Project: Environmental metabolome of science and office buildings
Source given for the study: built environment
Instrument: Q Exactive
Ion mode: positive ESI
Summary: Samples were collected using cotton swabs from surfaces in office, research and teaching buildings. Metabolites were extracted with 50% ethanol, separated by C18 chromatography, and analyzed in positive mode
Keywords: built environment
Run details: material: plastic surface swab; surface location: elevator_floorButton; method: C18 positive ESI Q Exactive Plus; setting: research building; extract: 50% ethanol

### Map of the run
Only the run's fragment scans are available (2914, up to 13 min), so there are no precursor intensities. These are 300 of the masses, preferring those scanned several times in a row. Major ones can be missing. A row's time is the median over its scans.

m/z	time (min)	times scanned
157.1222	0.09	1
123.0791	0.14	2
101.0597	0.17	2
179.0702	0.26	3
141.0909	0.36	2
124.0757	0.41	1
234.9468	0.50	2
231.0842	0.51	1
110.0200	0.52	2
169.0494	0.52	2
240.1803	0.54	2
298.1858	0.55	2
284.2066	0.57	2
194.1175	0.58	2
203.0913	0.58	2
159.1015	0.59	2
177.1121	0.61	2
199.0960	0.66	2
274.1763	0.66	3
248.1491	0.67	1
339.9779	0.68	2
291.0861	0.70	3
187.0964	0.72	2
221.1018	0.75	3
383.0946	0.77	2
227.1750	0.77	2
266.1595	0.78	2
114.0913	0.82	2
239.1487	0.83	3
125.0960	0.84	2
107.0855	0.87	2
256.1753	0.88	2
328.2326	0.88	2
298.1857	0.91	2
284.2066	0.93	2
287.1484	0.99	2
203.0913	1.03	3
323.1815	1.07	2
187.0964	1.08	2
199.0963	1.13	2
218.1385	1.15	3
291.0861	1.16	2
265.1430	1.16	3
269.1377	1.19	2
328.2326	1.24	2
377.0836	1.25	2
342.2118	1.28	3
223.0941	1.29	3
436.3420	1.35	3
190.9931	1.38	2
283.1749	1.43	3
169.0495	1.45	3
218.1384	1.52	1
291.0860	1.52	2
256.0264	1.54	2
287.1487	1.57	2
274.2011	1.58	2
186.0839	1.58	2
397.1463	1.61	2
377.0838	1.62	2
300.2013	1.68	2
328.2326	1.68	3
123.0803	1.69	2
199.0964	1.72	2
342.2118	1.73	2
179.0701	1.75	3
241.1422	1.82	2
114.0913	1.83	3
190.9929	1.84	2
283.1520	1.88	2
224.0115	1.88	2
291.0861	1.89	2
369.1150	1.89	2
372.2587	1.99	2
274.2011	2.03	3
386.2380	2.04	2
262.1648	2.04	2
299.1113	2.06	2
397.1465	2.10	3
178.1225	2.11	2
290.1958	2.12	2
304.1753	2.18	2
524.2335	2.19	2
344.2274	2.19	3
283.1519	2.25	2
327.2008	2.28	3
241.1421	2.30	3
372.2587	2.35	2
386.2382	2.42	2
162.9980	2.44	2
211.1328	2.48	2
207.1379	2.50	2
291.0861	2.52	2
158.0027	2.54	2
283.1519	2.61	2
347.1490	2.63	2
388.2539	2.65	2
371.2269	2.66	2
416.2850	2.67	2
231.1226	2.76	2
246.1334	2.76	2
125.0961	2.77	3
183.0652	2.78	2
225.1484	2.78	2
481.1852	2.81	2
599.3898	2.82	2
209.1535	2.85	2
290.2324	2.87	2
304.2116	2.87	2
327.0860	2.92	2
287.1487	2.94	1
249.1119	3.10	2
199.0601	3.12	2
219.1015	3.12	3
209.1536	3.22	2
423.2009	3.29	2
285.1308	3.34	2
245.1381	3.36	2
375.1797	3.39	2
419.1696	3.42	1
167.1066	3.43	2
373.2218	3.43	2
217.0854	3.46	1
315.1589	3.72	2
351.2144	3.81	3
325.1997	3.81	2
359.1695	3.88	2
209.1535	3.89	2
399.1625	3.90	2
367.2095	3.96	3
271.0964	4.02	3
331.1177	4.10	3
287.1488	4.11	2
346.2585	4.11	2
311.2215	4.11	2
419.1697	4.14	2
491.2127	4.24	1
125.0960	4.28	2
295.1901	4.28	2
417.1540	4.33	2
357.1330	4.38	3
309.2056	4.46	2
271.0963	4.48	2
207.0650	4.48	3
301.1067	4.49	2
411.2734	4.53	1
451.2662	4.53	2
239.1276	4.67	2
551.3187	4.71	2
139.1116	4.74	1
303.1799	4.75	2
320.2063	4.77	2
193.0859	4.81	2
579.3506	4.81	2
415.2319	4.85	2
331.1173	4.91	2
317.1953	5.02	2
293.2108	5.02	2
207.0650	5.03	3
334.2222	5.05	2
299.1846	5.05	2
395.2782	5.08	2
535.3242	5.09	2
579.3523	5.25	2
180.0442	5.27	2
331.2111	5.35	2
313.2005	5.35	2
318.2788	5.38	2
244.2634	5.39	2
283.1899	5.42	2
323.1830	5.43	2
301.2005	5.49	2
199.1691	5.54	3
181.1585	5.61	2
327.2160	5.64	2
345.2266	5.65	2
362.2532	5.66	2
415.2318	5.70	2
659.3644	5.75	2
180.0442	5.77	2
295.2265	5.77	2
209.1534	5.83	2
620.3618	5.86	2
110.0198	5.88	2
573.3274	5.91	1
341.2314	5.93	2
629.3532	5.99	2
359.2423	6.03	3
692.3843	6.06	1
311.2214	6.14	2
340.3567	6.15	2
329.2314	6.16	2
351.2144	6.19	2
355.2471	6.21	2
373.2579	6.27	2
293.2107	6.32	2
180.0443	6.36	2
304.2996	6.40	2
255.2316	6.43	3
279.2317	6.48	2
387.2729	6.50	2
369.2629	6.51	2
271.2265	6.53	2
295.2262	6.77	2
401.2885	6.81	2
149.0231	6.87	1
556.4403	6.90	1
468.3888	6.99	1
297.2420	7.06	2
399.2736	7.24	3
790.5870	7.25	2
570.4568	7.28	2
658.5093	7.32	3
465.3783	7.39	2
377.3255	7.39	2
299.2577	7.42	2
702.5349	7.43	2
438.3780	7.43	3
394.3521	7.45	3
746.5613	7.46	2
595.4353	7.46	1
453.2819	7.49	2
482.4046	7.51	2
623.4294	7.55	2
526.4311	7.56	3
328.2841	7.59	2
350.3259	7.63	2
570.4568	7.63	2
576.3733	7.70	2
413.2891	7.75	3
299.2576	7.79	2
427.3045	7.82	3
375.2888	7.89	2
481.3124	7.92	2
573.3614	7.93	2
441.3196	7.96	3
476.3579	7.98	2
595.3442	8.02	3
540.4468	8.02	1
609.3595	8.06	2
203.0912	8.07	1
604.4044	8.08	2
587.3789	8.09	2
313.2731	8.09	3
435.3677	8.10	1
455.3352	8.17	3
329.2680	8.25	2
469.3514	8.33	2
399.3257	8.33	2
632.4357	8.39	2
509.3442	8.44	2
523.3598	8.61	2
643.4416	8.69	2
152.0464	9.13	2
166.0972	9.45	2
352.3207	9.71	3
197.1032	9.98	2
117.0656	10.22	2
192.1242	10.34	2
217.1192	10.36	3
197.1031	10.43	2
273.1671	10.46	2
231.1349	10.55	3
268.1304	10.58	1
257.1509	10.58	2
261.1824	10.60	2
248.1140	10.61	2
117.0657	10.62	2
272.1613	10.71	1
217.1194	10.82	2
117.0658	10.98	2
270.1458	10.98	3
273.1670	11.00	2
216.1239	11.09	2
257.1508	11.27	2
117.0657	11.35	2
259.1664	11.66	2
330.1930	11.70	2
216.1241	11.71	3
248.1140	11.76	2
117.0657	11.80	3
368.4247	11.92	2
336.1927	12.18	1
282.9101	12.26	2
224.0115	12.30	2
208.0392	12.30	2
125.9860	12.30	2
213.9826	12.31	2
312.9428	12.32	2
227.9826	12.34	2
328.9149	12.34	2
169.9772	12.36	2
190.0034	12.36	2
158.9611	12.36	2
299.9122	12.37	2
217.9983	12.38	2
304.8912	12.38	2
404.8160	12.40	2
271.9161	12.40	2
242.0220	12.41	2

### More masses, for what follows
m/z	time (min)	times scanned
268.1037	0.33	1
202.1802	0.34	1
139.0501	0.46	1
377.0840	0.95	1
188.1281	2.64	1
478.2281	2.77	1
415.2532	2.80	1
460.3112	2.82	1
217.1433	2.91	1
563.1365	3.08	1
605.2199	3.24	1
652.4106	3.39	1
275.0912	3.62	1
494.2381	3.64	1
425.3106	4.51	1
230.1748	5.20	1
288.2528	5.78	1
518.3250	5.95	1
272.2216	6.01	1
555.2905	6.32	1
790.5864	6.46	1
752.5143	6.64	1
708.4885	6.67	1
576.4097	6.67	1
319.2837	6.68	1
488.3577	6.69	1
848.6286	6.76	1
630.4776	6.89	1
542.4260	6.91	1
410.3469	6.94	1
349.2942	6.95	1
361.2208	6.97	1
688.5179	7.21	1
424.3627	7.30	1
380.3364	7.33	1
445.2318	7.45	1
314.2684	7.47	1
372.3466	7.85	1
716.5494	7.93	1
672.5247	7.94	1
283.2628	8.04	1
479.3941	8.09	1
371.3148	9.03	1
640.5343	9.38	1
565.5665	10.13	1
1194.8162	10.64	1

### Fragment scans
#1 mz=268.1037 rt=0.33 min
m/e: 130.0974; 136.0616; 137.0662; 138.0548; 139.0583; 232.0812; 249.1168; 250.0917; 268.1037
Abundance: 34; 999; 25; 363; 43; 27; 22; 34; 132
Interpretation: Likely Adenosine, Nc1ncnc2c1ncn2C1OC(CO)C(O)C1O (C10H13N5O4, [M+H]+). Estimated probability 0.77.
Structure candidates for C10H13N5O4 [M+H]+, most likely first: Adenosine, Nc1ncnc2c1ncn2C1OC(CO)C(O)C1O (77%); something else (23%)
Peak formulas, by exact mass: 136.0616: C5H6N5+ protonated adenine; 138.0548: C7H8NO2+; 268.1037: C10H14N5O4+ (precursor)

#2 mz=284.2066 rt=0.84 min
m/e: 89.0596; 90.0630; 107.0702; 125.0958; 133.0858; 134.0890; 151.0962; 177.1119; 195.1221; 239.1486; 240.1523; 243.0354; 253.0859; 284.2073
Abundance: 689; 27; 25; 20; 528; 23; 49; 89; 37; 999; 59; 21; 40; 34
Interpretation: Tentatively 3,6,9,12,15-Pentaoxaheptadecan-1-ol, CCOCCOCCOCCOCCOCCO (C12H26O6, [M+NH4]+). Estimated probability 0.55. Likely class: Organooxygen compounds.
Structure candidates for C12H26O6 [M+NH4]+, most likely first: 3,6,9,12,15-Pentaoxaheptadecan-1-ol, CCOCCOCCOCCOCCOCCO (55%); something else (45%)
Peak formulas, by exact mass: 89.0596: C4H9O2+; 133.0858: C6H13O3+; 151.0962: C6H15O4+; 239.1486: C10H23O6+ loss of C2H7N; 284.2073: C12H30NO6+ (precursor)

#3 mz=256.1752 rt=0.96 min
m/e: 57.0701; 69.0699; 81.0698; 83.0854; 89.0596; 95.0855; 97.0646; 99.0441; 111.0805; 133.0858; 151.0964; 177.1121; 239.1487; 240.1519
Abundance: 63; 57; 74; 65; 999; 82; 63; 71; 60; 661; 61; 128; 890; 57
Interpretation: Tentatively pentaethylene glycol, OCCOCCOCCOCCOCCO (C10H22O6, [M+NH4]+). Estimated probability 0.63.
Structure candidates for C10H22O6 [M+NH4]+, most likely first: pentaethylene glycol, OCCOCCOCCOCCOCCO (63%); something else (37%)
Peak formulas, by exact mass: 57.0701: C4H9+; 69.0699: C5H9+; 81.0698: C6H9+; 83.0854: C6H11+; 89.0596: C4H9O2+; 95.0855: C7H11+; 97.0646: C6H9O+; 99.0441: C5H7O2+; 111.0805: C7H11O+; 133.0858: C6H13O3+; 151.0964: C6H15O4+; 177.1121: C8H17O4+; 239.1487: C10H23O6+ loss of NH3

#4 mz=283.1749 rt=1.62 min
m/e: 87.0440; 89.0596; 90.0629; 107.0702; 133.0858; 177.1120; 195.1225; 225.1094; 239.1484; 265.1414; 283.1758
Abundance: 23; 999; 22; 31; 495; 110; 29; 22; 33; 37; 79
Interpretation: C12H26O7, seen as [M+H]+. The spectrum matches Hexaethylene glycol, OCCOCCOCCOCCOCCOCCO (MSI level 2). Class: Organic oxygen compounds / Organooxygen compounds.
Peak formulas, by exact mass: 87.0440: C4H7O2+; 89.0596: C4H9O2+; 133.0858: C6H13O3+; 177.1120: C8H17O4+; 195.1225: C8H19O5+ loss of C4H8O2; 239.1484: C10H23O6+ loss of C2H4O; 283.1758: C12H27O7+ (precursor)

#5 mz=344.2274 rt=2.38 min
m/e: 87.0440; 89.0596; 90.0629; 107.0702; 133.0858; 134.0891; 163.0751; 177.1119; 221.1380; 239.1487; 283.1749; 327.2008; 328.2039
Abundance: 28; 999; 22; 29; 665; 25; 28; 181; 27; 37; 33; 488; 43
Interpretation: C14H30O8, seen as [M+NH4]+; assigned to heptaethylene glycol, OCCOCCOCCOCCOCCOCCOCCO. Estimated probability 0.96. Likely class: Organooxygen compounds.
Structure candidates for C14H30O8 [M+NH4]+, most likely first: heptaethylene glycol, OCCOCCOCCOCCOCCOCCOCCO (96%); something else (4%)
Peak formulas, by exact mass: 89.0596: C4H9O2+; 133.0858: C6H13O3+; 177.1119: C8H17O4+; 327.2008: C14H31O8+ loss of NH3

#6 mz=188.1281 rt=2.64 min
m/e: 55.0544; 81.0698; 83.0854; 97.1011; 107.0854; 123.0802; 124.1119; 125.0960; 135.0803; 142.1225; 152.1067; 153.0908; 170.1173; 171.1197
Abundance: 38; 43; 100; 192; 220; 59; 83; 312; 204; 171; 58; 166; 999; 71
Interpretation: Tentatively 9-amino-9-oxononanoic acid, NC(=O)CCCCCCCC(=O)O (C9H17NO3, [M+H]+). Estimated probability 0.52. Likely class: Fatty Acyls.
Structure candidates for C9H17NO3 [M+H]+, most likely first: 9-amino-9-oxononanoic acid, NC(=O)CCCCCCCC(=O)O (52%); 8-amino-7-oxononanoic acid, CC(N)C(=O)CCCCCC(=O)O (7%); 8-amino-2-methyl-8-oxooctanoic acid, CC(CCCCCC(N)=O)C(=O)O (5%); something else (36%)
Peak formulas, by exact mass: 81.0698: C6H9+; 83.0854: C6H11+; 97.1011: C7H13+ loss of C2H5NO3; 107.0854: C8H11+; 123.0802: C8H11O+; 124.1119: C8H14N+ loss of CH2O2 + H2O; 125.0960: C8H13O+ loss of CH5NO2; 135.0803: C9H11O+ loss of 2 H2O + NH3; 142.1225: C8H16NO+ loss of CH2O2; 152.1067: C9H14NO+ loss of 2 H2O; 153.0908: C9H13O2+ loss of H2O + NH3; 170.1173: C9H16NO2+ loss of H2O

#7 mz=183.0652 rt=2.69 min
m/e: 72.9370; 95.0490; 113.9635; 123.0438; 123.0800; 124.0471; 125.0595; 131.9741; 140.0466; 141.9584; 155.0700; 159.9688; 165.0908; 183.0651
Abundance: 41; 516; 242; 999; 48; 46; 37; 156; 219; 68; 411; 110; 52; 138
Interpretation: [M+H]+, C9H10O4, COc1cc(C=O)cc(OC)c1O, Syringaldehyde [level 2]. (Phenols).
Peak formulas, by exact mass: 95.0490: C6H7O+ loss of C3H4O3; 123.0438: C7H7O2+ loss of C2H4O2; 140.0466: C7H8O3+•; 155.0700: C8H11O3+ loss of CO; 183.0651: C9H11O4+ (precursor)

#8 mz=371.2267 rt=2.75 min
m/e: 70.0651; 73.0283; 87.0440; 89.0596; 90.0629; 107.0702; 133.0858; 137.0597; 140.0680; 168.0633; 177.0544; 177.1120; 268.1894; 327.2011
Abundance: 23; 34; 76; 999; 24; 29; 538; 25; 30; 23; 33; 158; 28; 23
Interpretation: C16H34O9, seen as [M+H]+; assigned to Octaethylene glycol, OCCOCCOCCOCCOCCOCCOCCOCCO. Estimated probability 0.90. Likely class: Organooxygen compounds.
Structure candidates for C16H34O9 [M+H]+, most likely first: Octaethylene glycol, OCCOCCOCCOCCOCCOCCOCCOCCO (90%); something else (10%)
Peak formulas, by exact mass: 87.0440: C4H7O2+; 89.0596: C4H9O2+; 133.0858: C6H13O3+; 177.1120: C8H17O4+

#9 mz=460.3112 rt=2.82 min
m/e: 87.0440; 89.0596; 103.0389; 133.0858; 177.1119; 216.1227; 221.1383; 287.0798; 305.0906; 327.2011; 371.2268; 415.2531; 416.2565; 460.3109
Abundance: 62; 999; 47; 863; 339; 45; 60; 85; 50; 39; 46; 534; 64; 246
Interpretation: Tentatively PEG-10EO, CCOCCOCCOCCOCCOCCOCCOCCOCCOCCO (C20H42O10, [M+NH4]+). Estimated probability 0.55. Likely class: Organooxygen compounds.
Structure candidates for C20H42O10 [M+NH4]+, most likely first: PEG-10EO, CCOCCOCCOCCOCCOCCOCCOCCOCCOCCO (55%); something else (45%)
Peak formulas, by exact mass: 87.0440: C4H7O2+; 89.0596: C4H9O2+; 103.0389: C4H7O3+; 133.0858: C6H13O3+; 177.1119: C8H17O4+; 216.1227: C10H18NO4+; 221.1383: C10H21O5+; 371.2268: C16H35O9+ loss of C4H11NO; 415.2531: C18H39O10+ loss of C2H7N; 460.3109: C20H46NO10+ (precursor)

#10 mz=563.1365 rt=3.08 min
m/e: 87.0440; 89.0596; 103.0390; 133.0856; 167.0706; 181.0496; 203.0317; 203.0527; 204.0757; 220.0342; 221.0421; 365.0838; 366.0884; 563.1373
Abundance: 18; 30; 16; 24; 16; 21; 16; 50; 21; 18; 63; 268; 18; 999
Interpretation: [M+Na]+ of C24H28O14; a weak lead is COc1cc(C(=O)OCC2OC(Oc3c(OC)cc(C(=O)O)cc3OC)C(O)C(O)C2O)cc(OC)c1O or something close to it. Estimated probability 0.52. Likely class: Tannins.
Peak formulas, by exact mass: 87.0440: C4H7O2+; 89.0596: C4H9O2+; 103.0390: C4H7O3+; 133.0856: C6H13O3+; 167.0706: C9H11O3+; 181.0496: C9H9O4+; 203.0317: C9H8NaO4+; 203.0527: C6H12NaO6+; 221.0421: C9H10NaO5+; 365.0838: C15H18NaO9+; 563.1373: C24H28NaO14+ (precursor)

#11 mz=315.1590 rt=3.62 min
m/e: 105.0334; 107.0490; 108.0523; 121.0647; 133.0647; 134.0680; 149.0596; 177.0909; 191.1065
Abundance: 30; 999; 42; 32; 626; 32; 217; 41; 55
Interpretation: C19H22O4, [M+H]+: Platyphyllonol or an isomer (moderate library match). O=C(CCc1ccc(O)cc1)CC(O)CCc1ccc(O)cc1. (Phenylpropanoids and polyketides > Diarylheptanoids).
Peak formulas, by exact mass: 107.0490: C7H7O+; 121.0647: C8H9O+; 133.0647: C9H9O+

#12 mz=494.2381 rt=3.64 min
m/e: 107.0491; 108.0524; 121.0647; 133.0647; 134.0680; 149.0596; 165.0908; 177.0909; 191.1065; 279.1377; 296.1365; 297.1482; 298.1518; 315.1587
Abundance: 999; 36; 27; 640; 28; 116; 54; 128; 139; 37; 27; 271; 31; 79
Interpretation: Neutral formula C25H32O9 ([M+NH4]+); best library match 1,7-bis(4-hydroxyphenyl)-5-[(2R,3R,4S,5S,6R)-3,4,5-trihydroxy-6-(hydroxymethyl)oxan-2-yl]oxyheptan-3-one, SMILES O=C(CCc1ccc(O)cc1)CC(CCc1ccc(O)cc1)OC1OC(CO)C(O)C(O)C1O. No standard was run, so an isomer is possible. Compound class: Phenylpropanoids and polyketides / Diarylheptanoids.
Peak formulas, by exact mass: 107.0491: C7H7O+; 121.0647: C8H9O+; 133.0647: C9H9O+; 149.0596: C9H9O2+; 165.0908: C10H13O2+; 177.0909: C11H13O2+; 191.1065: C12H15O2+; 297.1482: C19H21O3+; 315.1587: C19H23O4+

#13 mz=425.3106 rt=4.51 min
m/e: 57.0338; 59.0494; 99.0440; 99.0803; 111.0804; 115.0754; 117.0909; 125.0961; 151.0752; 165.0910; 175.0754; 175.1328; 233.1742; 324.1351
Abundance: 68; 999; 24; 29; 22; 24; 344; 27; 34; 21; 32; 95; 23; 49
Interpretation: Tentative: PPG (7) (C21H44O8, [M+H]+), CC(O)COC(C)COC(C)COC(C)COC(C)COC(C)COC(C)CO, or a close isomer.
Peak formulas, by exact mass: 57.0338: C3H5O+; 59.0494: C3H7O+; 99.0803: C6H11O+; 115.0754: C6H11O2+; 117.0909: C6H13O2+; 175.1328: C9H19O3+; 233.1742: C12H25O4+

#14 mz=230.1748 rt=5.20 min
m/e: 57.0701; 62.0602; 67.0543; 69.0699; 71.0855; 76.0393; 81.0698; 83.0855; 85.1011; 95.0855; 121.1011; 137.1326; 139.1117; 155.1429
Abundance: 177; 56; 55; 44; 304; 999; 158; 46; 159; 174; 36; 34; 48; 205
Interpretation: [M+H]+ of Gly-C10:0 (C12H23NO3); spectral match. CCCCCCCCCC(=O)NCC(=O)O. Belongs to Carboxylic acids and derivatives.
Peak formulas, by exact mass: 57.0701: C4H9+; 67.0543: C5H7+; 69.0699: C5H9+; 71.0855: C5H11+; 76.0393: C2H6NO2+; 81.0698: C6H9+; 83.0855: C6H11+; 85.1011: C6H13+; 95.0855: C7H11+; 137.1326: C10H17+ loss of C2H7NO3; 155.1429: C10H19O+ loss of C2H5NO2

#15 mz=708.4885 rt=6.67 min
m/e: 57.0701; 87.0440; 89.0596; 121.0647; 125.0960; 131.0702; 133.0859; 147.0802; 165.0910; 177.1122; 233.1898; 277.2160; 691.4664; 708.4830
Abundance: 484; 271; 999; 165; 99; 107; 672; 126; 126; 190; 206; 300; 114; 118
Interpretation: Tentatively Octoxynol-11, CC(C)(C)CC(C)(C)c1ccc(OCCOCCOCCOCCOCCOCCOCCOCCOCCOCCOCCO)cc1 (C36H66O12, [M+NH4]+). Estimated probability 0.63. Likely class: Benzene and substituted derivatives.
Structure candidates for C36H66O12 [M+NH4]+, most likely first: Octoxynol-11, CC(C)(C)CC(C)(C)c1ccc(OCCOCCOCCOCCOCCOCCOCCOCCOCCOCCOCCO)cc1 (63%); CCCCCCCCc1ccc(OCCOCCOCCOCCOCCOCCOCCOCCOCCOCCOCCO)cc1 (3%); something else (34%)
Peak formulas, by exact mass: 57.0701: C4H9+; 87.0440: C4H7O2+; 89.0596: C4H9O2+; 121.0647: C8H9O+; 125.0960: C8H13O+; 131.0702: C6H11O3+; 133.0859: C6H13O3+; 147.0802: C10H11O+; 165.0910: C10H13O2+; 177.1122: C8H17O4+; 233.1898: C16H25O+; 277.2160: C18H29O2+; 708.4830: C36H70NO12+ (precursor)

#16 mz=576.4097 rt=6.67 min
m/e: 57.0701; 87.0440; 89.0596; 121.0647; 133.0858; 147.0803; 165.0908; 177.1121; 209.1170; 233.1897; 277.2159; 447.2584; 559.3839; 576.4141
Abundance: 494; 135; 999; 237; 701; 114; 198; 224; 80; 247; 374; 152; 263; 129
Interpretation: Tentatively Anapoe-X-114, CC(C)(C)CC(C)(C)c1ccc(OCCOCCOCCOCCOCCOCCOCCOCCO)cc1 (C30H54O9, [M+NH4]+). Estimated probability 0.54.
Structure candidates for C30H54O9 [M+NH4]+, most likely first: Anapoe-X-114, CC(C)(C)CC(C)(C)c1ccc(OCCOCCOCCOCCOCCOCCOCCOCCO)cc1 (54%); CCCCCCCCc1ccc(OCCOCCOCCOCCOCCOCCOCCOCCO)cc1 (11%); something else (35%)
Peak formulas, by exact mass: 57.0701: C4H9+; 87.0440: C4H7O2+; 89.0596: C4H9O2+; 121.0647: C8H9O+; 133.0858: C6H13O3+; 147.0803: C10H11O+; 165.0908: C10H13O2+; 177.1121: C8H17O4+; 209.1170: C12H17O3+; 233.1897: C16H25O+; 277.2159: C18H29O2+; 447.2584: C22H39O9+; 559.3839: C30H55O9+ loss of NH3; 576.4141: C30H58NO9+ (precursor)

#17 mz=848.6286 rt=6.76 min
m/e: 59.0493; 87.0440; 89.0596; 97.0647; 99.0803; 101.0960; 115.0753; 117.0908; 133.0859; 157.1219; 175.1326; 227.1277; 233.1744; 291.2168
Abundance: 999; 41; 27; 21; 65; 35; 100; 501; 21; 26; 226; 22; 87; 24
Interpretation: Likely CC(O)COC(C)COC(C)COC(C)COC(C)COC(C)COC(C)COC(C)COC(C)COC(C)COC(C)COC(C)COC(C)COC(C)CO (C42H86O15, [M+NH4]+). Estimated probability 0.77.
Structure candidates for C42H86O15 [M+NH4]+, most likely first: CC(O)COC(C)COC(C)COC(C)COC(C)COC(C)COC(C)COC(C)COC(C)COC(C)COC(C)COC(C)COC(C)COC(C)CO (77%); something else (23%)
Peak formulas, by exact mass: 59.0493: C3H7O+; 87.0440: C4H7O2+; 99.0803: C6H11O+; 115.0753: C6H11O2+; 117.0908: C6H13O2+; 175.1326: C9H19O3+; 233.1744: C12H25O4+

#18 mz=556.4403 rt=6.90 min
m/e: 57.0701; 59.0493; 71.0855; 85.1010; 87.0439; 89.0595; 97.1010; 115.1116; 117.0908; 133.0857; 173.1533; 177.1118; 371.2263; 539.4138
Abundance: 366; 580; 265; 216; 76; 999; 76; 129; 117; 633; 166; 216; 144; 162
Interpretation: [M+NH4]+ of C28H58O9; a weak lead is Octaethylene glycol monododecyl ether, CCCCCCCCCCCCOCCOCCOCCOCCOCCOCCOCCOCCO or something close to it. Estimated probability 0.52. Likely class: Organooxygen compounds.
Structure candidates for C28H58O9 [M+NH4]+, most likely first: Octaethylene glycol monododecyl ether, CCCCCCCCCCCCOCCOCCOCCOCCOCCOCCOCCOCCO (42%); CCCCCCCCCCOCC(C)OCC(C)OCCOCCOCCOCCOCCOCCO (6%); CCCCCCCCCCCOCC(C)OCCOCCOCCOCCOCCOCCOCCO (4%); something else (48%)
Peak formulas, by exact mass: 57.0701: C4H9+; 59.0493: C3H7O+; 71.0855: C5H11+; 85.1010: C6H13+; 87.0439: C4H7O2+; 89.0595: C4H9O2+; 97.1010: C7H13+; 115.1116: C7H15O+; 117.0908: C6H13O2+; 133.0857: C6H13O3+; 173.1533: C10H21O2+; 177.1118: C8H17O4+; 371.2263: C16H35O9+; 539.4138: C28H59O9+ loss of NH3

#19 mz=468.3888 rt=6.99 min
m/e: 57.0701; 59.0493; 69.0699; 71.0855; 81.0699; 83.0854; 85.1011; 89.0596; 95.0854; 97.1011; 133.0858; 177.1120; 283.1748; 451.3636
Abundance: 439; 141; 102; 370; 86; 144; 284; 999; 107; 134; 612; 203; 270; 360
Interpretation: [M+NH4]+ of C24H50O7; a weak lead is Hexaethylene glycol monododecyl ether, CCCCCCCCCCCCOCCOCCOCCOCCOCCOCCO or something close to it. Estimated probability 0.55. Likely class: Organooxygen compounds.
Peak formulas, by exact mass: 57.0701: C4H9+; 59.0493: C3H7O+; 69.0699: C5H9+; 71.0855: C5H11+; 81.0699: C6H9+; 83.0854: C6H11+; 85.1011: C6H13+; 95.0854: C7H11+; 97.1011: C7H13+; 283.1748: C12H27O7+; 451.3636: C24H51O7+ loss of NH3

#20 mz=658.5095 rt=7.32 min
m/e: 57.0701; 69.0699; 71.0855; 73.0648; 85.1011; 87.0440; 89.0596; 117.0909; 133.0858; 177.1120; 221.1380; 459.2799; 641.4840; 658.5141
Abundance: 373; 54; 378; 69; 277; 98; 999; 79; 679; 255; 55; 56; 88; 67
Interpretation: [M+NH4]+ of C33H68O11; a weak lead is C13-Alcohol-10-ethoxylate, CCCCCCCCCCCCCOCCOCCOCCOCCOCCOCCOCCOCCOCCOCCO or something close to it. Estimated probability 0.53. Likely class: Organooxygen compounds.
Structure candidates for C33H68O11 [M+NH4]+, most likely first: C13-Alcohol-10-ethoxylate, CCCCCCCCCCCCCOCCOCCOCCOCCOCCOCCOCCOCCOCCOCCO (38%); CC(C)CCCCCCCCCCOCCOCCOCCOCCOCCOCCOCCOCCOCCOCCO (4%); something else (58%)
Peak formulas, by exact mass: 57.0701: C4H9+; 69.0699: C5H9+; 71.0855: C5H11+; 73.0648: C4H9O+; 85.1011: C6H13+; 87.0440: C4H7O2+; 89.0596: C4H9O2+; 117.0909: C6H13O2+; 133.0858: C6H13O3+; 177.1120: C8H17O4+; 221.1380: C10H21O5+; 459.2799: C20H43O11+; 641.4840: C33H69O11+ loss of NH3; 658.5141: C33H72NO11+ (precursor)

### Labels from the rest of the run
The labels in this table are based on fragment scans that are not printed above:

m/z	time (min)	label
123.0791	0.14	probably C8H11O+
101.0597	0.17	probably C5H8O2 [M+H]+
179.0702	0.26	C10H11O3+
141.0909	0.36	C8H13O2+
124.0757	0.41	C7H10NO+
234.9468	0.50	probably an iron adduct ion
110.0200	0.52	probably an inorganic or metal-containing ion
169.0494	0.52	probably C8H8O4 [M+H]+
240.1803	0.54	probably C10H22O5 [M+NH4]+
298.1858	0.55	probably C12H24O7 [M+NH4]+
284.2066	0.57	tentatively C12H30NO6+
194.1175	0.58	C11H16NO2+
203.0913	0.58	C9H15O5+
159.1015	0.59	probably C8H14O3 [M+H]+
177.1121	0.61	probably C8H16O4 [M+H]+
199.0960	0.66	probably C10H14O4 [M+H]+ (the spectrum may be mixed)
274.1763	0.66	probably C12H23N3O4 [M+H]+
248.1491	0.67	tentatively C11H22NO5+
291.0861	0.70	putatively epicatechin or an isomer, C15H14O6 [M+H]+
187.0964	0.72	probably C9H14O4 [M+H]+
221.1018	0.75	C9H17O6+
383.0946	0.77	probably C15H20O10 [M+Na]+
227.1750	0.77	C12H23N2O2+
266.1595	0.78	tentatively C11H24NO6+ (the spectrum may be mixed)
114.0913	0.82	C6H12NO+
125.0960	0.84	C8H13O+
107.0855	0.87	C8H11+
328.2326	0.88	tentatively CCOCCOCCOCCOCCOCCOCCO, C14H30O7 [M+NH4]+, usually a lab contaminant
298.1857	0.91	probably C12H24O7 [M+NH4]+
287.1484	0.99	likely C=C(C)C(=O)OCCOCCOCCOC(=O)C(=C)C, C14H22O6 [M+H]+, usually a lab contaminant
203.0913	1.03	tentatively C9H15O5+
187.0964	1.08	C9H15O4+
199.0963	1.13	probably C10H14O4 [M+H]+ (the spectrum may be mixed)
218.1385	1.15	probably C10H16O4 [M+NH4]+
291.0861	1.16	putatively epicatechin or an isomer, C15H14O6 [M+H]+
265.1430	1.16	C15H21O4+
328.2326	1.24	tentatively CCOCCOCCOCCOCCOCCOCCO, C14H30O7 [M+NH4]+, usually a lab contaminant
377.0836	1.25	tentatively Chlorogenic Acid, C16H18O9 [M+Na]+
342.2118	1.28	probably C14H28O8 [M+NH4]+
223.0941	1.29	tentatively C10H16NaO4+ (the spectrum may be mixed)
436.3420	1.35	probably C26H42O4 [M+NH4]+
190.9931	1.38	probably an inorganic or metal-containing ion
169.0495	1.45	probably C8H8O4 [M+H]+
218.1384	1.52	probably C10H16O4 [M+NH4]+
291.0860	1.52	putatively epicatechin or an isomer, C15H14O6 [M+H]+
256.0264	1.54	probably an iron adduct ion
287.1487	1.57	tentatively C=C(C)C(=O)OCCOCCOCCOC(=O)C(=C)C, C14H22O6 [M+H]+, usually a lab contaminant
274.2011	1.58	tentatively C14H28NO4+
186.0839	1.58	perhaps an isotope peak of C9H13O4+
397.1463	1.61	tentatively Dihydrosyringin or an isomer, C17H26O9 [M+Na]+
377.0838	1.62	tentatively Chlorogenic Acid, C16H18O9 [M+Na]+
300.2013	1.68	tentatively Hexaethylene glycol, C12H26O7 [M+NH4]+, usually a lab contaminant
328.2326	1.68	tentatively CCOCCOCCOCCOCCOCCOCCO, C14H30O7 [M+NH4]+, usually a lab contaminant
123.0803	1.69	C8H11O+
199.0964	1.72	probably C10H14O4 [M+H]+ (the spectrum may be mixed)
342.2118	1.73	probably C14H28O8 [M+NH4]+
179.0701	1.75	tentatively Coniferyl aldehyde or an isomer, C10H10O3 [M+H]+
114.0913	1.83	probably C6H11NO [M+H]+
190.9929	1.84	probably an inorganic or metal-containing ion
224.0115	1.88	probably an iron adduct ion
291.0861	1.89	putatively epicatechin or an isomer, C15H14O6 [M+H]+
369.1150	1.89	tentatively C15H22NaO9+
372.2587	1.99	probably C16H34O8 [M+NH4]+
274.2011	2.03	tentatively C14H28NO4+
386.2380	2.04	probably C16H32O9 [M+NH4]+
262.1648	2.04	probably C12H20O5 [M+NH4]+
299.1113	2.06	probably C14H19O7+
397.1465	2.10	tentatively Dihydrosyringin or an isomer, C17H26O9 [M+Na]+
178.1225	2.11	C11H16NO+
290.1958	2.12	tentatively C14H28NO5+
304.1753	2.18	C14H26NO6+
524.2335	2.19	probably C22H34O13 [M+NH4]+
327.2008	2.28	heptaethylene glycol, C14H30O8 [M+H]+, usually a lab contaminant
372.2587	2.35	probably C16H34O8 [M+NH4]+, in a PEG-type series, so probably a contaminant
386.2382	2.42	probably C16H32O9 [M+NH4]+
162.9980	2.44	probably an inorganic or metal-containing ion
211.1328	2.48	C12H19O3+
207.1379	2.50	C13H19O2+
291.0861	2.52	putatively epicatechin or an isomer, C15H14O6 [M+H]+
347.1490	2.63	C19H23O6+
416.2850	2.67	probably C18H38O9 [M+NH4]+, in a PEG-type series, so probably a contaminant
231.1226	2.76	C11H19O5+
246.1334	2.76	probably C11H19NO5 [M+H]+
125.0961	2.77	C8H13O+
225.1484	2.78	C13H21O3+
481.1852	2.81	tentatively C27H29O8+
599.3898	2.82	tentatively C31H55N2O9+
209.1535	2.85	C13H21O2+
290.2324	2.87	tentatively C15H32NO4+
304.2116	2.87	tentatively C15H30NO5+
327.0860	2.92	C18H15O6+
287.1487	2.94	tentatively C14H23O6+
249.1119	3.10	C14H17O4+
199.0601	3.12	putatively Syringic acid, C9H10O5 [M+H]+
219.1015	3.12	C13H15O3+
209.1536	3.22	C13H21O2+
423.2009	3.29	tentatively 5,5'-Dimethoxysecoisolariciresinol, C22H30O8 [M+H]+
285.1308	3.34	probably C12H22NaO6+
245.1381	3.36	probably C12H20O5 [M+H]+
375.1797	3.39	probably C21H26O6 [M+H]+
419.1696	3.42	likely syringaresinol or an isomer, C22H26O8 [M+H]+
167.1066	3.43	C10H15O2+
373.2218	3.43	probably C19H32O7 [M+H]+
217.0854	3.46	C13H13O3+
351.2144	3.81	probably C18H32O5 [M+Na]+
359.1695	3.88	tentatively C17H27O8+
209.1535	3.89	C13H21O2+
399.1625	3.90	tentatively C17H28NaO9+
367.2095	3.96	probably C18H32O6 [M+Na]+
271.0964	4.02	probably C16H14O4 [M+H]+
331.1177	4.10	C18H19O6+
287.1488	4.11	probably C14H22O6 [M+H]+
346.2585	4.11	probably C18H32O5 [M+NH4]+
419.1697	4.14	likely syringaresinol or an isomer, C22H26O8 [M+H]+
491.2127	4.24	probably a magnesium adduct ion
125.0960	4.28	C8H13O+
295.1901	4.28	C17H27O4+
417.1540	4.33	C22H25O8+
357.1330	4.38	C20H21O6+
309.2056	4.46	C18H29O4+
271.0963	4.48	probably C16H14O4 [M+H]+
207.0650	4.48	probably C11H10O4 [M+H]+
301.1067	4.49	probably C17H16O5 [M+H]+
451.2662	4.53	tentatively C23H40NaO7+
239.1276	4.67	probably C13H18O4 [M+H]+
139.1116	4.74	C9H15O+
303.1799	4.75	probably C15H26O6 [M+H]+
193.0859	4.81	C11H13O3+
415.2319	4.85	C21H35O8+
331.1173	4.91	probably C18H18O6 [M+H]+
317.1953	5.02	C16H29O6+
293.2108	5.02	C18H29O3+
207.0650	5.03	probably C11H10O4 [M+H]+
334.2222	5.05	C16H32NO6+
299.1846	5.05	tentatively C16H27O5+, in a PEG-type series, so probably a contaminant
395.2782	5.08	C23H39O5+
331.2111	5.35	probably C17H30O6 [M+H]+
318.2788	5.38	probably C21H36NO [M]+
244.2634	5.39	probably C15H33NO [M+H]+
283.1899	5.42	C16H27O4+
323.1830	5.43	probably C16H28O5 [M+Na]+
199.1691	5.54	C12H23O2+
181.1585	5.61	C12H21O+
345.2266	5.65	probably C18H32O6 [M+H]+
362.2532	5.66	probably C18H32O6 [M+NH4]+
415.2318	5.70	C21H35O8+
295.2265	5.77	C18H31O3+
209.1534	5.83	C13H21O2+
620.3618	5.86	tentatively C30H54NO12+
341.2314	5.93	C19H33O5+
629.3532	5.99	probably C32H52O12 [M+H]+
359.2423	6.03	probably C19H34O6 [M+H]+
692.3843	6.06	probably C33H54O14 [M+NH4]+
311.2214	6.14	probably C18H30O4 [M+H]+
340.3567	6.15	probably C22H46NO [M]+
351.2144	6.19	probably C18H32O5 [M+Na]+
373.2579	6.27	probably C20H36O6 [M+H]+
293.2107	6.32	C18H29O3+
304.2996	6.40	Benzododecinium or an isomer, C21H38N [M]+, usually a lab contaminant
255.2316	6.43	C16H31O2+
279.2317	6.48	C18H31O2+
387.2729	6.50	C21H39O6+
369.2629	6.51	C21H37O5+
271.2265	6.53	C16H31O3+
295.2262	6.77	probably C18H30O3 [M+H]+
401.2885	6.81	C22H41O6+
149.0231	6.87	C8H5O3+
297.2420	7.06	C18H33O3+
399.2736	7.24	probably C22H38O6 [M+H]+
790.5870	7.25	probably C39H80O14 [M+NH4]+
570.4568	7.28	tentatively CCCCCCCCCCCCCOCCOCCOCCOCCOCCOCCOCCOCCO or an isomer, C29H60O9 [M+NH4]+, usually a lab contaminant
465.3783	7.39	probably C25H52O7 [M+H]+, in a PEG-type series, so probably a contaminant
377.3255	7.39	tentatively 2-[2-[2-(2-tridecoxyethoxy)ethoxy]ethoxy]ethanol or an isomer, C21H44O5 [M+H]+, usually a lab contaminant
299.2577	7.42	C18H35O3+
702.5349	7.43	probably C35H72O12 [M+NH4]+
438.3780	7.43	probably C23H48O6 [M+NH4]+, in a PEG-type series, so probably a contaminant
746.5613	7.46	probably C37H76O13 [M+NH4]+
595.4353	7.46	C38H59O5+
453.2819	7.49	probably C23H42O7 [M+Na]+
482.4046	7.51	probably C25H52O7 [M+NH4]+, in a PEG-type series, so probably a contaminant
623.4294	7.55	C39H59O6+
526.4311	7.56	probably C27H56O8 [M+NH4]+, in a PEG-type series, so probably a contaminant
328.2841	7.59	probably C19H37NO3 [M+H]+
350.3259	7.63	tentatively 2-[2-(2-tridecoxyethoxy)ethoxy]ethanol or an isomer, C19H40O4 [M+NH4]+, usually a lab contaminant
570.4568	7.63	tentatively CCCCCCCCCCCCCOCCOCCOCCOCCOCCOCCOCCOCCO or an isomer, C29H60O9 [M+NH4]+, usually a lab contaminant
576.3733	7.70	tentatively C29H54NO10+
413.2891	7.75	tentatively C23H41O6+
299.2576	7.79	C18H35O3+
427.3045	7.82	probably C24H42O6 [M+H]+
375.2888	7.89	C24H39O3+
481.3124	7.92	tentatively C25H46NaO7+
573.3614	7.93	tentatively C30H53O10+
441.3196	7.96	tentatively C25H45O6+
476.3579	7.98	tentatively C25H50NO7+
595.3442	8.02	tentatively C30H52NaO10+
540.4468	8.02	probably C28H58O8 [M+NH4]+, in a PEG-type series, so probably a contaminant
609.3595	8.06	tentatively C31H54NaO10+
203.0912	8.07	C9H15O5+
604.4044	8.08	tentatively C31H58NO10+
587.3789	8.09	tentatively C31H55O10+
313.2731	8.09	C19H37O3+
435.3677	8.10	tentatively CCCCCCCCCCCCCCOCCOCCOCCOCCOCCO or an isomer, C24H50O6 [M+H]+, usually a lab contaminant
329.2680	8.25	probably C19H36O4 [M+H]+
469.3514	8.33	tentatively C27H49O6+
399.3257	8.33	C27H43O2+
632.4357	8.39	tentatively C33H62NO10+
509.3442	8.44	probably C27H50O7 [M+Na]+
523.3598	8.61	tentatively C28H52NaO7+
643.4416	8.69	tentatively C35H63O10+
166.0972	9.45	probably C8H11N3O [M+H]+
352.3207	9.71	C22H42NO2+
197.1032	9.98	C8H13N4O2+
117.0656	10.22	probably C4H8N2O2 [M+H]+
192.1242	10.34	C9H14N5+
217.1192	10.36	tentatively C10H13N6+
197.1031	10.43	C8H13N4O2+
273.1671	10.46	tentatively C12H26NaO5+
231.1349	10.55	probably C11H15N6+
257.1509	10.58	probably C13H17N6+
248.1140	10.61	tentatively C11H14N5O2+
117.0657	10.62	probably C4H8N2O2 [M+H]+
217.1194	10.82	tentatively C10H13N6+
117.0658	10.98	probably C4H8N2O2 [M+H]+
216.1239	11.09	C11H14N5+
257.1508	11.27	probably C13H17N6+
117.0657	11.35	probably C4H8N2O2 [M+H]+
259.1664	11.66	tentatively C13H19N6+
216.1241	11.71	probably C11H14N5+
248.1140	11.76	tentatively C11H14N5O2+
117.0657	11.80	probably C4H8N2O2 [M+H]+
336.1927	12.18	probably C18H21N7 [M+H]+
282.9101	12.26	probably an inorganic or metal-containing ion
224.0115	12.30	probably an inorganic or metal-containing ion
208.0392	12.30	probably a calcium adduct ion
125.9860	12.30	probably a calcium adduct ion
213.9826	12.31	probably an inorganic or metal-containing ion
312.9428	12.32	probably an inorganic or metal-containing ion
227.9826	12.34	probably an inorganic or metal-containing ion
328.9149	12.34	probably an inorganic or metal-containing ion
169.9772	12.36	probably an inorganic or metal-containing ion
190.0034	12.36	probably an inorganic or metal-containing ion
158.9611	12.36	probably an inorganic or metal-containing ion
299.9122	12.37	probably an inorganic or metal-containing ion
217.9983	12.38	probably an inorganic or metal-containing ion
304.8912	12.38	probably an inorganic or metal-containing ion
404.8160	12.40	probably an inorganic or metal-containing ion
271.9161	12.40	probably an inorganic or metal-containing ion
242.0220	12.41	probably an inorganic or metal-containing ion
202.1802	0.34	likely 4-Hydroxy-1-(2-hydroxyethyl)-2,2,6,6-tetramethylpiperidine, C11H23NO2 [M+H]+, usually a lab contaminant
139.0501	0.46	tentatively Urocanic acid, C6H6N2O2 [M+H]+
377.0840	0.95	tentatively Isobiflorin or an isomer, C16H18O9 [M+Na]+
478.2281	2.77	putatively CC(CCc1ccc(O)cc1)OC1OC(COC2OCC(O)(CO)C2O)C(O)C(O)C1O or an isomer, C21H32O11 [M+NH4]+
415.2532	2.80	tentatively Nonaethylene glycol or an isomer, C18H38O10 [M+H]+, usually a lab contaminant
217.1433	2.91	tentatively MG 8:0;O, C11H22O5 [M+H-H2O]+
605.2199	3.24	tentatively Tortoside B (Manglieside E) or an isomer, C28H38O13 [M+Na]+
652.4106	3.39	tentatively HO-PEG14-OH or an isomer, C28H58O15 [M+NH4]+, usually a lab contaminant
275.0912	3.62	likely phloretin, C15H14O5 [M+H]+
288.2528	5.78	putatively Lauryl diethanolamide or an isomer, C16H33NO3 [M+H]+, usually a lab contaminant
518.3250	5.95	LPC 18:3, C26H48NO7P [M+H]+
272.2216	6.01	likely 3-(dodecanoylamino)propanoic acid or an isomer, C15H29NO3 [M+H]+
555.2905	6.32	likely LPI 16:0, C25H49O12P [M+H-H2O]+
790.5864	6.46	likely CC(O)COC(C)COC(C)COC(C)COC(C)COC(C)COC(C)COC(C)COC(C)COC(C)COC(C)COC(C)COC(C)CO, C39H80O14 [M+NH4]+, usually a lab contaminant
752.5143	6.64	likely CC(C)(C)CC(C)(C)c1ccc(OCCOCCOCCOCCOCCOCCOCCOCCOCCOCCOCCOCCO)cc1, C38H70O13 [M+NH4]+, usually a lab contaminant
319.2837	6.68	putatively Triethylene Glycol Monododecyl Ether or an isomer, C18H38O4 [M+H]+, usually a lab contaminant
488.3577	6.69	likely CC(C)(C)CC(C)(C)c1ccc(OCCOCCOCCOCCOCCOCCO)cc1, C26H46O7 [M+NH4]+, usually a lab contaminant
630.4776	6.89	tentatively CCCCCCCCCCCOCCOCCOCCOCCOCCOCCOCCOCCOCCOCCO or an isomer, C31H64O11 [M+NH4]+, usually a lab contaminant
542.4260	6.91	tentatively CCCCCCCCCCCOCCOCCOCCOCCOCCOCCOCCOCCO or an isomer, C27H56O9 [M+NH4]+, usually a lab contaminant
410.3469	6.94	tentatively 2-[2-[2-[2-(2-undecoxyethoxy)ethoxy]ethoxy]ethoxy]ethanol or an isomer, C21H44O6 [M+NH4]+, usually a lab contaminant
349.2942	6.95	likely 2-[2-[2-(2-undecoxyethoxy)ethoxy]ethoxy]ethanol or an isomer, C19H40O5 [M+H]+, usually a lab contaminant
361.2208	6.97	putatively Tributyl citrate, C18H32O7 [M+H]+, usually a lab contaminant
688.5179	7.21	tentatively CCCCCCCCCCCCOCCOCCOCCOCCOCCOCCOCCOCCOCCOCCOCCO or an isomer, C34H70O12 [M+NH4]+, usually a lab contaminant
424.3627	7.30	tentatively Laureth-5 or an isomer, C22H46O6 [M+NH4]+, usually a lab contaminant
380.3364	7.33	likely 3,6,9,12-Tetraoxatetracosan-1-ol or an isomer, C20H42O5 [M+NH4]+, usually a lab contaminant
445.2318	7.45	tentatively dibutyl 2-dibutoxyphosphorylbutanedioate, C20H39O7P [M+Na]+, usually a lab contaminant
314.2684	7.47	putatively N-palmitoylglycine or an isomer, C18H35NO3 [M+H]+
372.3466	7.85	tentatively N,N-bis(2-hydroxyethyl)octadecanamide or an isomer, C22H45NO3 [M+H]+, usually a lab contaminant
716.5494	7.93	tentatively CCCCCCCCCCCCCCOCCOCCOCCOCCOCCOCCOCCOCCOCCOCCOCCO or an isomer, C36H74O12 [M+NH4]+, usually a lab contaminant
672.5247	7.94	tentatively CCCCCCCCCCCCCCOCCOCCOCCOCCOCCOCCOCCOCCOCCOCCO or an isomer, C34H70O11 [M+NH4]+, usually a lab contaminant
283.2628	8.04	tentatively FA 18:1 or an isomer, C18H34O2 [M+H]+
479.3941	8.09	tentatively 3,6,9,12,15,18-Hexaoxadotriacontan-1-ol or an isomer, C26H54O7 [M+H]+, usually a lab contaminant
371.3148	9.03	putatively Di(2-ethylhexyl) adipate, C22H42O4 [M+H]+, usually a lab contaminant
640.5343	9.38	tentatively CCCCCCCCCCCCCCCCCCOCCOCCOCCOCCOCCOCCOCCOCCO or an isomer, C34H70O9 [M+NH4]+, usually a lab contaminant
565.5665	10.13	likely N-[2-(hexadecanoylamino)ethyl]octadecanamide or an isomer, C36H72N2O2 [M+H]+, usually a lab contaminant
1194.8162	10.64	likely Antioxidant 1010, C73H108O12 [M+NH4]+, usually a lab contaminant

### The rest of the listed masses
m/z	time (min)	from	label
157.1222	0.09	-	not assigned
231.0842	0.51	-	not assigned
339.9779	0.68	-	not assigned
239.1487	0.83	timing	probably [M+H]+ of the molecule that gives 256.1753 (tentatively pentaethylene glycol), usually a lab contaminant
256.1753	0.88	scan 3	tentatively pentaethylene glycol, C10H22O6 [M+NH4]+, usually a lab contaminant
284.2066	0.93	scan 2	tentatively 3,6,9,12,15-Pentaoxaheptadecan-1-ol, C12H26O6 [M+NH4]+, usually a lab contaminant
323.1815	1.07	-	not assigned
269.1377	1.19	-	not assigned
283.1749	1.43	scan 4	putatively Hexaethylene glycol, C12H26O7 [M+H]+, usually a lab contaminant
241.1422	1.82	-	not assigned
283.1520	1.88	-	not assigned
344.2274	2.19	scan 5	heptaethylene glycol, C14H30O8 [M+NH4]+, usually a lab contaminant
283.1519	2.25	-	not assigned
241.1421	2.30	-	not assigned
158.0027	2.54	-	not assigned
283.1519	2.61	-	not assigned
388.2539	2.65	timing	probably [M+NH4]+ of the molecule that gives 371.2269 (Octaethylene glycol), usually a lab contaminant
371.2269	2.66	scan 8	Octaethylene glycol, C16H34O9 [M+H]+, usually a lab contaminant
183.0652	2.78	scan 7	putatively Syringaldehyde, C9H10O4 [M+H]+
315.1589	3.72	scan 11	tentatively Platyphyllonol or an isomer, C19H22O4 [M+H]+
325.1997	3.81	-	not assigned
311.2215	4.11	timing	probably [M+H-H2O]+ of the molecule that gives 346.2585 (C18H32O5)
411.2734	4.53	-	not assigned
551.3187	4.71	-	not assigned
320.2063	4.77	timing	probably [M+NH4]+ of the molecule that gives 303.1799 (C15H26O6)
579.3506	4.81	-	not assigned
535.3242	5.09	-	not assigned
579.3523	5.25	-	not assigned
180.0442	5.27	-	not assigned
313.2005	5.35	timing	probably [M+H-H2O]+ of the molecule that gives 331.2111 (C17H30O6)
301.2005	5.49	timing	probably [M+H]+ of the molecule that gives 323.1830 (C16H28O5)
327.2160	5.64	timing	probably [M+H-H2O]+ of the molecule that gives 345.2266 (C18H32O6)
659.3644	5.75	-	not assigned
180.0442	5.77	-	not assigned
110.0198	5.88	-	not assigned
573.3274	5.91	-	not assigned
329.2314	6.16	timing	probably [M+H]+ of the molecule that gives 351.2144 (C18H32O5)
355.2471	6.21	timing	probably [M+H-H2O]+ of the molecule that gives 373.2579 (C20H36O6)
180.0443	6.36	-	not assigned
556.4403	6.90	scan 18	tentatively Octaethylene glycol monododecyl ether or an isomer, C28H58O9 [M+NH4]+, usually a lab contaminant
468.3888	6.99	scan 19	tentatively Hexaethylene glycol monododecyl ether or an isomer, C24H50O7 [M+NH4]+, usually a lab contaminant
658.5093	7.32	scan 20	tentatively C13-Alcohol-10-ethoxylate or an isomer, C33H68O11 [M+NH4]+, usually a lab contaminant
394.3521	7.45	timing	probably [M+NH4]+ of the molecule that gives 377.3255 (C21H44O5), usually a lab contaminant
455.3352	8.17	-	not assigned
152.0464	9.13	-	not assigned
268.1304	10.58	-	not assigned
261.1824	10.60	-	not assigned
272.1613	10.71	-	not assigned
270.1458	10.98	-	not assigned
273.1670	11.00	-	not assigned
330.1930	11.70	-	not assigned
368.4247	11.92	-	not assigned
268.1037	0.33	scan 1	likely Adenosine, C10H13N5O4 [M+H]+
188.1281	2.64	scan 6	tentatively 9-amino-9-oxononanoic acid, C9H17NO3 [M+H]+
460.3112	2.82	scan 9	tentatively PEG-10EO, C20H42O10 [M+NH4]+, usually a lab contaminant
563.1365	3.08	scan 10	tentatively COc1cc(C(=O)OCC2OC(Oc3c(OC)cc(C(=O)O)cc3OC)C(O)C(O)C2O)cc(OC)c1O or an isomer, C24H28O14 [M+Na]+
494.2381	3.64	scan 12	putatively 1,7-bis(4-hydroxyphenyl)-5-[(2R,3R,4S,5S,6R)-3,4,5-trihydroxy-6-(hydroxymethyl)oxan-2-yl]oxyheptan-3-one or an isomer, C25H32O9 [M+NH4]+
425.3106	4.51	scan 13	tentatively PPG (7) or an isomer, C21H44O8 [M+H]+, usually a lab contaminant
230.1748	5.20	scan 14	putatively Gly-C10:0, C12H23NO3 [M+H]+
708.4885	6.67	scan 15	tentatively Octoxynol-11, C36H66O12 [M+NH4]+, usually a lab contaminant
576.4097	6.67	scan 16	tentatively Anapoe-X-114, C30H54O9 [M+NH4]+, usually a lab contaminant
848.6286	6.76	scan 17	likely CC(O)COC(C)COC(C)COC(C)COC(C)COC(C)COC(C)COC(C)COC(C)COC(C)COC(C)COC(C)COC(C)COC(C)CO, C42H86O15 [M+NH4]+, usually a lab contaminant

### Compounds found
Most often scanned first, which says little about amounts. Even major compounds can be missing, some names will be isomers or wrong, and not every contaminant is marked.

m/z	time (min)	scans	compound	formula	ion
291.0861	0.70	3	putatively epicatechin or an isomer	C15H14O6	[M+H]+
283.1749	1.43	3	putatively Hexaethylene glycol, usually a lab contaminant	C12H26O7	[M+H]+
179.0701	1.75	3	tentatively Coniferyl aldehyde or an isomer	C10H10O3	[M+H]+
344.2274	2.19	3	heptaethylene glycol, usually a lab contaminant	C14H30O8	[M+NH4]+
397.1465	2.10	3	tentatively Dihydrosyringin or an isomer	C17H26O9	[M+Na]+
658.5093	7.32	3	tentatively C13-Alcohol-10-ethoxylate or an isomer, usually a lab contaminant	C33H68O11	[M+NH4]+
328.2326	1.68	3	tentatively CCOCCOCCOCCOCCOCCOCCO, usually a lab contaminant	C14H30O7	[M+NH4]+
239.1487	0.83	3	tentatively pentaethylene glycol, usually a lab contaminant	C10H22O6	probably [M+H]+
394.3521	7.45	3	tentatively 2-[2-[2-(2-tridecoxyethoxy)ethoxy]ethoxy]ethanol or an isomer, usually a lab contaminant	C21H44O5	probably [M+NH4]+
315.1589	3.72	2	tentatively Platyphyllonol or an isomer	C19H22O4	[M+H]+
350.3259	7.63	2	tentatively 2-[2-(2-tridecoxyethoxy)ethoxy]ethanol or an isomer, usually a lab contaminant	C19H40O4	[M+NH4]+
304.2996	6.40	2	Benzododecinium or an isomer, usually a lab contaminant	C21H38N	[M]+
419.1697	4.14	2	likely syringaresinol or an isomer	C22H26O8	[M+H]+
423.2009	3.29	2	tentatively 5,5'-Dimethoxysecoisolariciresinol	C22H30O8	[M+H]+
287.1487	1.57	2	tentatively C=C(C)C(=O)OCCOCCOCCOC(=O)C(=C)C, usually a lab contaminant	C14H22O6	[M+H]+
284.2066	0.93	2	tentatively 3,6,9,12,15-Pentaoxaheptadecan-1-ol, usually a lab contaminant	C12H26O6	[M+NH4]+
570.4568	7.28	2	tentatively CCCCCCCCCCCCCOCCOCCOCCOCCOCCOCCOCCOCCO or an isomer, usually a lab contaminant	C29H60O9	[M+NH4]+
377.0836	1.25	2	tentatively Chlorogenic Acid	C16H18O9	[M+Na]+
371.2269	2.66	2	Octaethylene glycol, usually a lab contaminant	C16H34O9	[M+H]+
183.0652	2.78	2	putatively Syringaldehyde	C9H10O4	[M+H]+
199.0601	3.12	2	putatively Syringic acid	C9H10O5	[M+H]+
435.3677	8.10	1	tentatively CCCCCCCCCCCCCCOCCOCCOCCOCCOCCO or an isomer, usually a lab contaminant	C24H50O6	[M+H]+
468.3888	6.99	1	tentatively Hexaethylene glycol monododecyl ether or an isomer, usually a lab contaminant	C24H50O7	[M+NH4]+
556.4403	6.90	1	tentatively Octaethylene glycol monododecyl ether or an isomer, usually a lab contaminant	C28H58O9	[M+NH4]+
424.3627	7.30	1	tentatively Laureth-5 or an isomer, usually a lab contaminant	C22H46O6	[M+NH4]+
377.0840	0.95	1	tentatively Isobiflorin or an isomer	C16H18O9	[M+Na]+
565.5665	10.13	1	likely N-[2-(hexadecanoylamino)ethyl]octadecanamide or an isomer, usually a lab contaminant	C36H72N2O2	[M+H]+
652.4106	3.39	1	tentatively HO-PEG14-OH or an isomer, usually a lab contaminant	C28H58O15	[M+NH4]+
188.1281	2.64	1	tentatively 9-amino-9-oxononanoic acid	C9H17NO3	[M+H]+
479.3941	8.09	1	tentatively 3,6,9,12,15,18-Hexaoxadotriacontan-1-ol or an isomer, usually a lab contaminant	C26H54O7	[M+H]+
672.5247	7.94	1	tentatively CCCCCCCCCCCCCCOCCOCCOCCOCCOCCOCCOCCOCCOCCOCCO or an isomer, usually a lab contaminant	C34H70O11	[M+NH4]+
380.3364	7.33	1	likely 3,6,9,12-Tetraoxatetracosan-1-ol or an isomer, usually a lab contaminant	C20H42O5	[M+NH4]+
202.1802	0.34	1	likely 4-Hydroxy-1-(2-hydroxyethyl)-2,2,6,6-tetramethylpiperidine, usually a lab contaminant	C11H23NO2	[M+H]+
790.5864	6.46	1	likely CC(O)COC(C)COC(C)COC(C)COC(C)COC(C)COC(C)COC(C)COC(C)COC(C)COC(C)COC(C)COC(C)CO, usually a lab contaminant	C39H80O14	[M+NH4]+
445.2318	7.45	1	tentatively dibutyl 2-dibutoxyphosphorylbutanedioate, usually a lab contaminant	C20H39O7P	[M+Na]+
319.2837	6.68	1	putatively Triethylene Glycol Monododecyl Ether or an isomer, usually a lab contaminant	C18H38O4	[M+H]+
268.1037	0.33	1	likely Adenosine	C10H13N5O4	[M+H]+
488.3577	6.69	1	likely CC(C)(C)CC(C)(C)c1ccc(OCCOCCOCCOCCOCCOCCO)cc1, usually a lab contaminant	C26H46O7	[M+NH4]+
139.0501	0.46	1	tentatively Urocanic acid	C6H6N2O2	[M+H]+
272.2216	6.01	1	likely 3-(dodecanoylamino)propanoic acid or an isomer	C15H29NO3	[M+H]+
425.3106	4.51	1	tentatively PPG (7) or an isomer, usually a lab contaminant	C21H44O8	[M+H]+
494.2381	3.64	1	putatively 1,7-bis(4-hydroxyphenyl)-5-[(2R,3R,4S,5S,6R)-3,4,5-trihydroxy-6-(hydroxymethyl)oxan-2-yl]oxyheptan-3-one or an isomer	C25H32O9	[M+NH4]+
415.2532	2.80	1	tentatively Nonaethylene glycol or an isomer, usually a lab contaminant	C18H38O10	[M+H]+
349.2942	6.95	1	likely 2-[2-[2-(2-undecoxyethoxy)ethoxy]ethoxy]ethanol or an isomer, usually a lab contaminant	C19H40O5	[M+H]+
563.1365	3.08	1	tentatively COc1cc(C(=O)OCC2OC(Oc3c(OC)cc(C(=O)O)cc3OC)C(O)C(O)C2O)cc(OC)c1O or an isomer	C24H28O14	[M+Na]+
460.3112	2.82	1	tentatively PEG-10EO, usually a lab contaminant	C20H42O10	[M+NH4]+
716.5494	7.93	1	tentatively CCCCCCCCCCCCCCOCCOCCOCCOCCOCCOCCOCCOCCOCCOCCOCCO or an isomer, usually a lab contaminant	C36H74O12	[M+NH4]+
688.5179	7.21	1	tentatively CCCCCCCCCCCCOCCOCCOCCOCCOCCOCCOCCOCCOCCOCCOCCO or an isomer, usually a lab contaminant	C34H70O12	[M+NH4]+
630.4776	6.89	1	tentatively CCCCCCCCCCCOCCOCCOCCOCCOCCOCCOCCOCCOCCOCCO or an isomer, usually a lab contaminant	C31H64O11	[M+NH4]+
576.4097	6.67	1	tentatively Anapoe-X-114, usually a lab contaminant	C30H54O9	[M+NH4]+
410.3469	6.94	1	tentatively 2-[2-[2-[2-(2-undecoxyethoxy)ethoxy]ethoxy]ethoxy]ethanol or an isomer, usually a lab contaminant	C21H44O6	[M+NH4]+
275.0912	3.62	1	likely phloretin	C15H14O5	[M+H]+
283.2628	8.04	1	tentatively FA 18:1 or an isomer	C18H34O2	[M+H]+
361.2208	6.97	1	putatively Tributyl citrate, usually a lab contaminant	C18H32O7	[M+H]+
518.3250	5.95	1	LPC 18:3	C26H48NO7P	[M+H]+
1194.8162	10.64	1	likely Antioxidant 1010, usually a lab contaminant	C73H108O12	[M+NH4]+
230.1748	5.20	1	putatively Gly-C10:0	C12H23NO3	[M+H]+
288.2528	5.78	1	putatively Lauryl diethanolamide or an isomer, usually a lab contaminant	C16H33NO3	[M+H]+
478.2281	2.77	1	putatively CC(CCc1ccc(O)cc1)OC1OC(COC2OCC(O)(CO)C2O)C(O)C(O)C1O or an isomer	C21H32O11	[M+NH4]+
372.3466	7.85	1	tentatively N,N-bis(2-hydroxyethyl)octadecanamide or an isomer, usually a lab contaminant	C22H45NO3	[M+H]+
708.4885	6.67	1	tentatively Octoxynol-11, usually a lab contaminant	C36H66O12	[M+NH4]+
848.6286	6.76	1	likely CC(O)COC(C)COC(C)COC(C)COC(C)COC(C)COC(C)COC(C)COC(C)COC(C)COC(C)COC(C)COC(C)COC(C)CO, usually a lab contaminant	C42H86O15	[M+NH4]+
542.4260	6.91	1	tentatively CCCCCCCCCCCOCCOCCOCCOCCOCCOCCOCCOCCO or an isomer, usually a lab contaminant	C27H56O9	[M+NH4]+
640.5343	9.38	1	tentatively CCCCCCCCCCCCCCCCCCOCCOCCOCCOCCOCCOCCOCCOCCO or an isomer, usually a lab contaminant	C34H70O9	[M+NH4]+
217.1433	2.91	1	tentatively MG 8:0;O	C11H22O5	[M+H-H2O]+
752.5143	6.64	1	likely CC(C)(C)CC(C)(C)c1ccc(OCCOCCOCCOCCOCCOCCOCCOCCOCCOCCOCCOCCO)cc1, usually a lab contaminant	C38H70O13	[M+NH4]+
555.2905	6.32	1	likely LPI 16:0	C25H49O12P	[M+H-H2O]+
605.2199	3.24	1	tentatively Tortoside B (Manglieside E) or an isomer	C28H38O13	[M+Na]+
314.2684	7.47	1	putatively N-palmitoylglycine or an isomer	C18H35NO3	[M+H]+
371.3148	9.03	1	putatively Di(2-ethylhexyl) adipate, usually a lab contaminant	C22H42O4	[M+H]+